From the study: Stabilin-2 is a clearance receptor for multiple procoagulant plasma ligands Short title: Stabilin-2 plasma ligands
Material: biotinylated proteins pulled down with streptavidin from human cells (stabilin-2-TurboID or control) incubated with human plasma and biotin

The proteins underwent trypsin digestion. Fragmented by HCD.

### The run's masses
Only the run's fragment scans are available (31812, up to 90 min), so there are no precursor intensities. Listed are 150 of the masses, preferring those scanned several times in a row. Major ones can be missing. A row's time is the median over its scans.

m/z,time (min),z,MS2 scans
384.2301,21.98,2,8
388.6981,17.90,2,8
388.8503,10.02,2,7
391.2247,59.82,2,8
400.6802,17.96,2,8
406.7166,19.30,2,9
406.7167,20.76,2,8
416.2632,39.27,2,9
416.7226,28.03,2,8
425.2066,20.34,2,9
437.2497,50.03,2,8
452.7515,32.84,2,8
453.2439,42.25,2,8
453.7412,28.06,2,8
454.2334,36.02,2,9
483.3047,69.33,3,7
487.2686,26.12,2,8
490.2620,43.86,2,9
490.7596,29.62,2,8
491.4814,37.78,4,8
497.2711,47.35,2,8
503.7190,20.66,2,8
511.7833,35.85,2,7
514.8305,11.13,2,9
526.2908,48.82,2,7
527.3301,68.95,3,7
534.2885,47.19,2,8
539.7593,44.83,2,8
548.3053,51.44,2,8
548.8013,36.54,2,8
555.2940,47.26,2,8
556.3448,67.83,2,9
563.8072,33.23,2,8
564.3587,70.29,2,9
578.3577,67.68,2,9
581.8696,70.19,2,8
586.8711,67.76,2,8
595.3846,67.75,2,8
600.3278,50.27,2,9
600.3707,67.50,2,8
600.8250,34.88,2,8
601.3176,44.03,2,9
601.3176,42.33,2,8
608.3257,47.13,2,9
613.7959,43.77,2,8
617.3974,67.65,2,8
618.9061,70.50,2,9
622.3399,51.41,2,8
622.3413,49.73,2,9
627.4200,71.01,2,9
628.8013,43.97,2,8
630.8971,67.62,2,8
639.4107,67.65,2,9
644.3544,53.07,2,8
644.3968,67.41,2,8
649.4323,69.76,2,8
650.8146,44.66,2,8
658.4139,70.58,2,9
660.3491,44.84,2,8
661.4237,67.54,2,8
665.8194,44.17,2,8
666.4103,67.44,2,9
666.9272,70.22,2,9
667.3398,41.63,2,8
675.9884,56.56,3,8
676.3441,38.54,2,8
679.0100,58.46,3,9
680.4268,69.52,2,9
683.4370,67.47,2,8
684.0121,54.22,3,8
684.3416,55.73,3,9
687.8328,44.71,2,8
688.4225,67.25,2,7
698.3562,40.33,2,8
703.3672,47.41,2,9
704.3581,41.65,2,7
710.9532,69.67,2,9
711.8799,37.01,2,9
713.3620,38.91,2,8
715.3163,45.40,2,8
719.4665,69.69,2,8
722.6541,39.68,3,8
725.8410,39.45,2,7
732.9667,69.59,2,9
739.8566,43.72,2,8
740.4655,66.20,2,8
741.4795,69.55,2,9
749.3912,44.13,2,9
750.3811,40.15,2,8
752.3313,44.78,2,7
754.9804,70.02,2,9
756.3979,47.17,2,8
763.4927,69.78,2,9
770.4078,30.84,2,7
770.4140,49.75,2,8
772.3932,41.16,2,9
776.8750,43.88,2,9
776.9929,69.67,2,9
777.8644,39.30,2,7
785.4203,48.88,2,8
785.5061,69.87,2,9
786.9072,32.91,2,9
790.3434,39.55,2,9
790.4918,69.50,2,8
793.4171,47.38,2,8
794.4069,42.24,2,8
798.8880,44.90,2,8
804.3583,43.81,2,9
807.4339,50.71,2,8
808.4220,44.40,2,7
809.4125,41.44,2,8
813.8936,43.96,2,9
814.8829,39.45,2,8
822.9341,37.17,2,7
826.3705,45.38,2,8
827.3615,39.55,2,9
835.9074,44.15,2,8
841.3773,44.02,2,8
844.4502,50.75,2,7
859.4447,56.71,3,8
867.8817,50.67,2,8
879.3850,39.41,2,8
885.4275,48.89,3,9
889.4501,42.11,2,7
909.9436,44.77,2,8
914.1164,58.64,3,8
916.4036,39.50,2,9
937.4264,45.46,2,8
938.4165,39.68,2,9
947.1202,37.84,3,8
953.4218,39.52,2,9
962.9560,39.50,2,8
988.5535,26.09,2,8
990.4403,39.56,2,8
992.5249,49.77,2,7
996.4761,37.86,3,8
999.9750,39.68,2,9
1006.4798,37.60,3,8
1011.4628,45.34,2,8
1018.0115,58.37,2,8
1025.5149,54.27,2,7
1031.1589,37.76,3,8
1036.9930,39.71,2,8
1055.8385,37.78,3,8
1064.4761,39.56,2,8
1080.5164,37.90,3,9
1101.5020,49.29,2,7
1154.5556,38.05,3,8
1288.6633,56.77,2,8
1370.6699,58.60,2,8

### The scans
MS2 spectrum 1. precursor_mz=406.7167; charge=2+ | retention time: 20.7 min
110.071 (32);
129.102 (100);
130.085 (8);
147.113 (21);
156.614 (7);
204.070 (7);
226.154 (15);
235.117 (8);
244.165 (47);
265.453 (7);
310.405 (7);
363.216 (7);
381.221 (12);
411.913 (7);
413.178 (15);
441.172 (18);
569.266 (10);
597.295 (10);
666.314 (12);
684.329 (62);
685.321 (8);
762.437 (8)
Annotation:
110.071 → immonium H
129.102 → y_1-H2O
130.085 → y_1-NH3
147.113 → y_1
226.154 → y_2-H2O
235.117 → int(HP)
244.165 → y_2
381.221 → y_3
441.172 → int(STDH)
569.266 → b_5
597.295 → y_5
666.314 → b_6
684.329 → y_6
Peptide call: KSTDHPK
Conf.: 99%
Protein: Histone H1.0 (H1-0, P07305)

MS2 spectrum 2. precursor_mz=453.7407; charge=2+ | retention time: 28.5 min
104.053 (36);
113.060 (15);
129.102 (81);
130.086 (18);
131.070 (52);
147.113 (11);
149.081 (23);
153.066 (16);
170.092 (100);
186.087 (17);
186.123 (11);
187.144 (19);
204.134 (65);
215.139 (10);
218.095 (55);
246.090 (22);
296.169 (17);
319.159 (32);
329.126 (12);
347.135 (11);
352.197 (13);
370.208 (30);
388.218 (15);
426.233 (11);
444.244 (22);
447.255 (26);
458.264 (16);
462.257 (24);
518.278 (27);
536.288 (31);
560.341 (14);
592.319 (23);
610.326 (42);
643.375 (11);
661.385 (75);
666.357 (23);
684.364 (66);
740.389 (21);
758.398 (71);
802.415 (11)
Annotation:
104.053 → immonium M
129.102 → y_1-H2O
130.086 → y_1-NH3
147.113 → y_1
186.123 → y_2-H2O
204.134 → y_2
218.095 → a_2
246.090 → b_2
319.159 → y_3
329.126 → b_3-H2O
347.135 → b_3
447.255 → y_4
560.341 → y_5
643.375 → y_6-H2O
661.385 → y_6
Peptide call: NMTLKDGK
Conf.: 99%
Protein: Methylcrotonoyl-CoA carboxylase subunit alpha, mitochondrial (MCCC1, Q96RQ3)

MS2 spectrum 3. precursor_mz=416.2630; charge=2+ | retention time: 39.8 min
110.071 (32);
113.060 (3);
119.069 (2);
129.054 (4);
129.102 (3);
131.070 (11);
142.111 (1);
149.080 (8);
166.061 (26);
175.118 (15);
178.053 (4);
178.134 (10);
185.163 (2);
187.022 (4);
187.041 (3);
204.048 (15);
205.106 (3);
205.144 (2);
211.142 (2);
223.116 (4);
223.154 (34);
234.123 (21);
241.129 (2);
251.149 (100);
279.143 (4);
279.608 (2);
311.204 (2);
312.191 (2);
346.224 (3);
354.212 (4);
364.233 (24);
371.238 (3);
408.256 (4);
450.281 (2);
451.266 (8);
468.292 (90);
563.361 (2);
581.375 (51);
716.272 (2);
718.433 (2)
Annotation:
110.071 → immonium H
175.118 → y_1
211.142 → int(LP)
223.154 → a_2
251.149 → b_2
346.224 → b_3-H2O
354.212 → y_3-NH3
364.233 → b_3
371.238 → y_3
450.281 → y_4-H2O
451.266 → y_4-NH3
468.292 → y_4
581.375 → y_5
718.433 → y_6
Peptide call: LHLPPVR
Conf.: 99%
Protein: Alpha-2-macroglobulin receptor-associated protein (LRPAP1, P30533)

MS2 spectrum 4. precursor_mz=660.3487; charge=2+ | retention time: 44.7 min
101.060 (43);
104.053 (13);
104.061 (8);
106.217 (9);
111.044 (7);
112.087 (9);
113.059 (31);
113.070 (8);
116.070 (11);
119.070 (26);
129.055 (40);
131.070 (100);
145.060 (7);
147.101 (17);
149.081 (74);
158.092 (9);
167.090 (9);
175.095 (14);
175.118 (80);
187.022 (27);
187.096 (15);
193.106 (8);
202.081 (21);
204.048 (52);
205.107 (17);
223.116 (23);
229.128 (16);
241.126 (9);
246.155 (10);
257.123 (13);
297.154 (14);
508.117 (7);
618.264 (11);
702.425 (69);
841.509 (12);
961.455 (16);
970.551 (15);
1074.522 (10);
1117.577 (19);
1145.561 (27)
Annotation:
104.053 → immonium M
112.087 → immonium R-NH3
145.060 → b_2
158.092 → y_1-NH3
175.118 → y_1
202.081 → b_3
229.128 → y_2-NH3
246.155 → y_2
618.264 → b_6
702.425 → y_6
841.509 → y_7-NH3
961.455 → b_9
970.551 → y_8-NH3
1117.577 → a_11
1145.561 → b_11
Peptide call: SGGMERPFVLAR
Conf.: 99%
Protein: Neutral alpha-glucosidase AB (GANAB, Q14697)

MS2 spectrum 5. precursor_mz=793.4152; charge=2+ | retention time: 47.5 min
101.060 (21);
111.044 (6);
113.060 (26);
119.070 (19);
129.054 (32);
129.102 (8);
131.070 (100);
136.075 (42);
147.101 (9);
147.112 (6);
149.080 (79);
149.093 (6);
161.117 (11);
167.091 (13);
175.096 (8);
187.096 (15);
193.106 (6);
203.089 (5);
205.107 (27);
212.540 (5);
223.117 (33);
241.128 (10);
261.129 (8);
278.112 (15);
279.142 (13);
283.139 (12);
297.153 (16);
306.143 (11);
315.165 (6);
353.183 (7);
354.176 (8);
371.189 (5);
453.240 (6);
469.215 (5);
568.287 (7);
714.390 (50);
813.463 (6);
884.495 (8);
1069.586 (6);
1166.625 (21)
Annotation:
129.102 → y_1-H2O
136.075 → immonium Y
147.112 → y_1
283.139 → int(PGQ)
306.143 → b_3
354.176 → int(PGQA)
453.240 → int(PGQAV)
469.215 → int(PWNA)
568.287 → int(PWNAV)
714.390 → y_6
813.463 → y_7
884.495 → y_8
1069.586 → y_10
1166.625 → y_11
Peptide call: AAYNPGQAVPWNAVK
Conf.: 90%
Protein: Cell cycle and apoptosis regulator protein 2 (CCAR2, Q8N163)

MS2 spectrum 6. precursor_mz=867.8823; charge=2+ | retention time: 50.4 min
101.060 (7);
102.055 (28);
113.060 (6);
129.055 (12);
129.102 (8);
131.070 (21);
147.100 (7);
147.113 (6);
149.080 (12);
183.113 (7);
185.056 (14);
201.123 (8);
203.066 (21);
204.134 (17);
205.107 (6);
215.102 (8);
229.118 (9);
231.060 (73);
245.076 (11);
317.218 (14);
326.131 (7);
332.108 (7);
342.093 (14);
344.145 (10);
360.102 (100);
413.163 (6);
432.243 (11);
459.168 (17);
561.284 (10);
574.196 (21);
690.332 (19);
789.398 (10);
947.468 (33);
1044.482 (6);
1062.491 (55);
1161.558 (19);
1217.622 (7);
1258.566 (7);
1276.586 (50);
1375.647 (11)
Annotation:
102.055 → immonium E
129.102 → y_1-H2O
147.113 → y_1
183.113 → int(TV-H2O)
201.123 → int(TV)
203.066 → a_2
204.134 → y_2
215.102 → int(VD)
229.118 → int(EV)
231.060 → b_2
245.076 → int(DE)
317.218 → y_3
326.131 → int(DEV-H2O)
332.108 → a_3
342.093 → b_3-H2O
344.145 → int(DEV)
360.102 → b_3
432.243 → y_4
459.168 → b_4
561.284 → y_5
574.196 → b_5
690.332 → y_6
789.398 → y_7
947.468 → y_9
1044.482 → y_10-H2O
1062.491 → y_10
1161.558 → y_11
1258.566 → y_12-H2O
1276.586 → y_12
1375.647 → y_13
Peptide call: DDEVDVDGTVEEDLGK
Conf.: 99%
Protein: Endoplasmin (HSP90B1, P14625)

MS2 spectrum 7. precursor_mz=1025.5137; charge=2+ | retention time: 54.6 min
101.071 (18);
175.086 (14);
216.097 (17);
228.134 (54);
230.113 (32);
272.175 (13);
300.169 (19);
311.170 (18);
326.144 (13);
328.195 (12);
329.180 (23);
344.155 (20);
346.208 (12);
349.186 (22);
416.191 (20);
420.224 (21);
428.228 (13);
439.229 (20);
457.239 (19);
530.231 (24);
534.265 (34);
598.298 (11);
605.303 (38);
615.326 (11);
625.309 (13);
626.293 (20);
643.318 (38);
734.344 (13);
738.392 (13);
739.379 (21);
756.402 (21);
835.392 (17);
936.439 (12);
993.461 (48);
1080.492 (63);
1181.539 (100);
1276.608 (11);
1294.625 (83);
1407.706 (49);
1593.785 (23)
Annotation:
101.071 → immonium Q
216.097 → int(NT)
228.134 → b_2
230.113 → int(TQ)
272.175 → int(WL-CO)
300.169 → int(WL)
311.170 → b_3-H2O
326.144 → int(NTQ-H2O)
329.180 → b_3
344.155 → int(NTQ)
349.186 → y_2
416.191 → int(TQW)
420.224 → y_3
428.228 → int(QWL)
439.229 → b_4-H2O
457.239 → b_4
530.231 → int(NTQW)
534.265 → y_4
605.303 → y_5
615.326 → a_5
625.309 → b_5-H2O
626.293 → b_5-NH3
643.318 → b_5
734.344 → y_6
738.392 → b_6-H2O
739.379 → b_6-NH3
756.402 → b_6
835.392 → y_7
936.439 → y_8
993.461 → y_9
1080.492 → y_10
1181.539 → y_11
1276.608 → y_12-H2O
1294.625 → y_12
1407.706 → y_13
1593.785 → y_14
Peptide call: INTQWLLTSGTTEANAW[Oxidation]K
Conf.: 75%
Protein: Streptavidin (P22629, Streptomyces avidinii), a common contaminant, if the peptide is right

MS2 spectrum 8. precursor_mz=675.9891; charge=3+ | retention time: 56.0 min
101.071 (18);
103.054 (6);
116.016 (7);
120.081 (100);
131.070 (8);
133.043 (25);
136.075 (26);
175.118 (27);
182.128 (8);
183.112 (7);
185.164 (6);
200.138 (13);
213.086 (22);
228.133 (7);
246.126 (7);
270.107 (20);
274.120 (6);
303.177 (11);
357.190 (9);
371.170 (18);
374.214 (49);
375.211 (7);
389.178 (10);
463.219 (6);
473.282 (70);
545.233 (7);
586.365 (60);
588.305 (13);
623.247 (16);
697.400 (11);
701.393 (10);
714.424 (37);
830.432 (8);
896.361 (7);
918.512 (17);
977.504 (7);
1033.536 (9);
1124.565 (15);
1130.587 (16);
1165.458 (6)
Annotation:
101.071 → immonium Q
120.081 → immonium F
133.043 → immonium C(cam)
136.075 → immonium Y
175.118 → y_1
213.086 → int(PD)
246.126 → int(C[Carbamidomethyl]L-CO)
270.107 → int(PDG)
274.120 → int(C[Carbamidomethyl]L)
303.177 → y_2
357.190 → y_3-NH3
371.170 → int(LC[Carbamidomethyl]P)
374.214 → y_3
463.219 → b_4
473.282 → y_4
545.233 → int(PDGFQ)
586.365 → y_5
623.247 → b_5
697.400 → y_6-NH3
714.424 → y_6
896.361 → b_7
918.512 → y_8
1033.536 → y_9
1130.587 → y_10
1165.458 → b_10
Peptide call: IGYEC[Carbamidomethyl]LC[Carbamidomethyl]PDGFQLVAQR
Conf.: 99%
Protein: Low-density lipoprotein receptor (LDLR, P01130)

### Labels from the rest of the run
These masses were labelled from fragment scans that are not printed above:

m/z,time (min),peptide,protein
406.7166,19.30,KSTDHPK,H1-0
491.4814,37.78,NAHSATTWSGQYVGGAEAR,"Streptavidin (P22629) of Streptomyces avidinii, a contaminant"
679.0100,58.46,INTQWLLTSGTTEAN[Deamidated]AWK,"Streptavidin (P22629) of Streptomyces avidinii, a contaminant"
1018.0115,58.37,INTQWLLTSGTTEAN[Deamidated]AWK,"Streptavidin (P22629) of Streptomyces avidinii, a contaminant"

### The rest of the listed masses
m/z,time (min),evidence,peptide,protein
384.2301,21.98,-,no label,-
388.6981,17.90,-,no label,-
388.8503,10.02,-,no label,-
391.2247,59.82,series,"probably a PEG-type polymer or detergent, one of a series 44.026 Da apart in neutral mass",-
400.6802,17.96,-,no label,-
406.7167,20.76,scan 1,KSTDHPK,H1-0
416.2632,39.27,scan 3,LHLPPVR,LRPAP1
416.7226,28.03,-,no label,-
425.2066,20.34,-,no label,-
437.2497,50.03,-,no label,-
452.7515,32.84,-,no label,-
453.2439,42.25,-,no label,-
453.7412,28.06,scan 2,NMTLKDGK,MCCC1
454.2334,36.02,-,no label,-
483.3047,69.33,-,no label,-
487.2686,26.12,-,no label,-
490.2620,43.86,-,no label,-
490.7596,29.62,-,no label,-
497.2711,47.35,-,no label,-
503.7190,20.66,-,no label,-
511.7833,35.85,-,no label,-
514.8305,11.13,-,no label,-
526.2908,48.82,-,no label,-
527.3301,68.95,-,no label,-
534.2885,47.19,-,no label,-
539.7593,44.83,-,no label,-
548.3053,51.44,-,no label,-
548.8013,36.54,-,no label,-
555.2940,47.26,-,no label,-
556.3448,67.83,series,"probably a PEG-type polymer or detergent, one of a series 44.026 Da apart in neutral mass",-
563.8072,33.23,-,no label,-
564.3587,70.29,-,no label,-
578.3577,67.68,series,"probably a PEG-type polymer or detergent, one of a series 44.026 Da apart in neutral mass",-
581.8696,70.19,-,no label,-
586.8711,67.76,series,"probably a PEG-type polymer or detergent, one of a series 44.026 Da apart in neutral mass",-
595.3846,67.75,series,"probably a PEG-type polymer or detergent, one of a series 44.026 Da apart in neutral mass",-
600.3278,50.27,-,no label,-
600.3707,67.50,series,"probably a PEG-type polymer or detergent, one of a series 44.026 Da apart in neutral mass",-
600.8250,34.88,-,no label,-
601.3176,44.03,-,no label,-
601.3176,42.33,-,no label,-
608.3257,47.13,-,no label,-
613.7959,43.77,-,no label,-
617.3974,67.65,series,"probably a PEG-type polymer or detergent, one of a series 44.026 Da apart in neutral mass",-
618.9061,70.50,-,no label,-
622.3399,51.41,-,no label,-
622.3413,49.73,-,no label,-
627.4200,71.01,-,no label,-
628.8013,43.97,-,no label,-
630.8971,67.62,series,"probably a PEG-type polymer or detergent, one of a series 44.026 Da apart in neutral mass",-
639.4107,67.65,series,"probably a PEG-type polymer or detergent, one of a series 44.026 Da apart in neutral mass",-
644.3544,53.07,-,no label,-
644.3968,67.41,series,"probably a PEG-type polymer or detergent, one of a series 44.026 Da apart in neutral mass",-
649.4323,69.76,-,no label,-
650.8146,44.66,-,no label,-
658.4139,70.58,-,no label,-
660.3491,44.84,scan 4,SGGMERPFVLAR,GANAB
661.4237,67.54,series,"probably a PEG-type polymer or detergent, one of a series 44.026 Da apart in neutral mass",-
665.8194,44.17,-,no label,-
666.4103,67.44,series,"probably a PEG-type polymer or detergent, one of a series 44.026 Da apart in neutral mass",-
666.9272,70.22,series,"probably a PEG-type polymer or detergent, one of a series 44.026 Da apart in neutral mass",-
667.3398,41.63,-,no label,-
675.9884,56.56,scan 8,IGYEC[Carbamidomethyl]LC[Carbamidomethyl]PDGFQLVAQR,LDLR
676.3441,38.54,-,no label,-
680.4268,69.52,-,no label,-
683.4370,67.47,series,"probably a PEG-type polymer or detergent, one of a series 44.026 Da apart in neutral mass",-
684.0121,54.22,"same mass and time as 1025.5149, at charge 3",INTQWLLTSGTTEANAW[Oxidation]K (uncertain),"Streptavidin (P22629) of Streptomyces avidinii, a contaminant, if the peptide is right"
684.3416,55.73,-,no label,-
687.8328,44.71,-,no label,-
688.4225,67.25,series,"probably a PEG-type polymer or detergent, one of a series 44.026 Da apart in neutral mass",-
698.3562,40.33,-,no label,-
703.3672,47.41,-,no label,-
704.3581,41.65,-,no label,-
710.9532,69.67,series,"probably a PEG-type polymer or detergent, one of a series 44.026 Da apart in neutral mass",-
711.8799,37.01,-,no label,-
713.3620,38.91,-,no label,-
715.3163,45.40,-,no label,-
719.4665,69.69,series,"probably a PEG-type polymer or detergent, one of a series 44.026 Da apart in neutral mass",-
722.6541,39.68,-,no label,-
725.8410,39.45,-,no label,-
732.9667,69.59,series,"probably a PEG-type polymer or detergent, one of a series 44.026 Da apart in neutral mass",-
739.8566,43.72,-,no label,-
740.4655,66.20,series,"probably a PEG-type polymer or detergent, one of a series 44.026 Da apart in neutral mass",-
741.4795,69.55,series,"probably a PEG-type polymer or detergent, one of a series 44.026 Da apart in neutral mass",-
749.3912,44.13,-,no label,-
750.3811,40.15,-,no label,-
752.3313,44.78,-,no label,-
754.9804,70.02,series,"probably a PEG-type polymer or detergent, one of a series 44.026 Da apart in neutral mass",-
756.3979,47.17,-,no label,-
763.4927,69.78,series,"probably a PEG-type polymer or detergent, one of a series 44.026 Da apart in neutral mass",-
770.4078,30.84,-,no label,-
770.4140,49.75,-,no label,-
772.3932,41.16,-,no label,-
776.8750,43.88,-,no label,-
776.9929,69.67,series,"probably a PEG-type polymer or detergent, one of a series 44.026 Da apart in neutral mass",-
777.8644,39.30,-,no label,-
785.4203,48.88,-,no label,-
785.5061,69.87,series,"probably a PEG-type polymer or detergent, one of a series 44.026 Da apart in neutral mass",-
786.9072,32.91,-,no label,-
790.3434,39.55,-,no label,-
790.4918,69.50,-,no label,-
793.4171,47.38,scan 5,AAYNPGQAVPWNAVK,CCAR2
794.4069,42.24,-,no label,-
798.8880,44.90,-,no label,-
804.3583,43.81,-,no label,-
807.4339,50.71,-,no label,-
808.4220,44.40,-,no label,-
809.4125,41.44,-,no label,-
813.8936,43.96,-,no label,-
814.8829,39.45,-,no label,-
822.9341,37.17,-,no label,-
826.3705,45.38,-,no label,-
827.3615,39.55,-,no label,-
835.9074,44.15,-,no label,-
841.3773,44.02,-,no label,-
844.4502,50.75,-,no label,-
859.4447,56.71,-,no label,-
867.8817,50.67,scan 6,DDEVDVDGTVEEDLGK,HSP90B1
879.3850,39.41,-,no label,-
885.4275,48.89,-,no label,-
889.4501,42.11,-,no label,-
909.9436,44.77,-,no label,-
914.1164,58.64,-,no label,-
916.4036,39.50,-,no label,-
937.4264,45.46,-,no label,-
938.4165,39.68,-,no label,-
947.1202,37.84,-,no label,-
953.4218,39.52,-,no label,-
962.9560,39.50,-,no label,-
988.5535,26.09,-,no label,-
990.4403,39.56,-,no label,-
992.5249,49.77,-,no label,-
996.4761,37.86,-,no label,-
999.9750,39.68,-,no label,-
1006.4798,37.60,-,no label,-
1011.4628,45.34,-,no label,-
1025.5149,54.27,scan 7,INTQWLLTSGTTEANAW[Oxidation]K (uncertain),"Streptavidin (P22629) of Streptomyces avidinii, a contaminant, if the peptide is right"
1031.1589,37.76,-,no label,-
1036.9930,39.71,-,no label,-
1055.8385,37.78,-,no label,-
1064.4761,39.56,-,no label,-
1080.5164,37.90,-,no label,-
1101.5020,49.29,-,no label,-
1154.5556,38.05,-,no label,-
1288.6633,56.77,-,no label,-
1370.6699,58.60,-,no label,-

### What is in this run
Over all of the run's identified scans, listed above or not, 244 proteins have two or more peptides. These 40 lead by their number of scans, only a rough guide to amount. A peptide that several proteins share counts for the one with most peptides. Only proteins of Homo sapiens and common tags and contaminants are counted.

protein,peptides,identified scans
"Streptavidin (P22629, Streptomyces avidinii), a common contaminant",47,650
"Apolipoprotein B-100 (APOB, P04114)",211,400
"Low-density lipoprotein receptor (LDLR, P01130)",75,369
"Acetyl-CoA carboxylase 1 (ACACA, Q13085)",135,317
"Pyruvate carboxylase, mitochondrial (PC, P11498)",82,303
"Propionyl-CoA carboxylase alpha chain, mitochondrial (PCCA, P05165)",64,210
"Histone H1.4 (H1-4, P10412)",33,194
"Transport and Golgi organization protein 1 homolog (MIA3, Q5JRA6)",95,185
"Methylcrotonoyl-CoA carboxylase subunit alpha, mitochondrial (MCCC1, Q96RQ3)",47,169
"T-complex protein 1 subunit theta (CCT8, P50990)",50,135
"Protein O-mannosyl-transferase TMTC3 (TMTC3, Q6ZXV5)",40,119
"UDP-glucose:glycoprotein glucosyltransferase 1 (UGGT1, Q9NYU2)",62,115
"Endoplasmic reticulum chaperone BiP (HSPA5, P11021)",51,102
"Endoplasmin (HSP90B1, P14625)",45,96
"Alpha-2-macroglobulin receptor-associated protein (LRPAP1, P30533)",35,88
"Bifunctional ligase/repressor BirA (birA, P06709, Escherichia coli), a common contaminant",20,70
"Neutral alpha-glucosidase AB (GANAB, Q14697)",35,66
"UDP-glucose:glycoprotein glucosyltransferase 2 (UGGT2, Q9NYU1)",44,59
"Apolipoprotein(a) (LPA, P08519)",27,49
"Laminin subunit beta-2 (LAMB2, P55268)",42,48
"Cadherin-2 (CDH2, P19022)",24,44
"Histone H1.0 (H1-0, P07305)",11,41
"Keratin, type II cytoskeletal 1 (KRT1, P04264), a common contaminant",29,40
"DnaJ homolog subfamily C member 10 (DNAJC10, Q8IXB1)",26,37
"Treacle protein (TCOF1, Q13428)",32,36
"ERO1-like protein alpha (ERO1A, Q96HE7)",18,36
"Peptidyl-prolyl cis-trans isomerase FKBP7 (FKBP7, Q9Y680)",13,36
"Hypoxia up-regulated protein 1 (HYOU1, Q9Y4L1)",24,34
"Peroxiredoxin-4 (PRDX4, Q13162)",15,33
"Keratin, type I cytoskeletal 9 (KRT9, P35527), a common contaminant",21,32
"Integrin beta-1 (ITGB1, P05556)",20,32
"Nucleobindin-2 (NUCB2, P80303)",20,31
"Gelsolin (GSN, P06396)",23,28
"Endoplasmic reticulum lectin 1 (ERLEC1, Q96DZ1)",19,28
"Histone H1.2 (H1-2, P16403)",9,28
"Trypsin (P00761, Sus scrofa), a common contaminant",7,28
"D-glucuronyl C5-epimerase (GLCE, O94923)",18,26
"Nucleobindin-1 (NUCB1, Q02818)",17,25
"Protein SON (SON, P18583)",18,24
"Protein disulfide-isomerase A3 (PDIA3, P30101)",17,24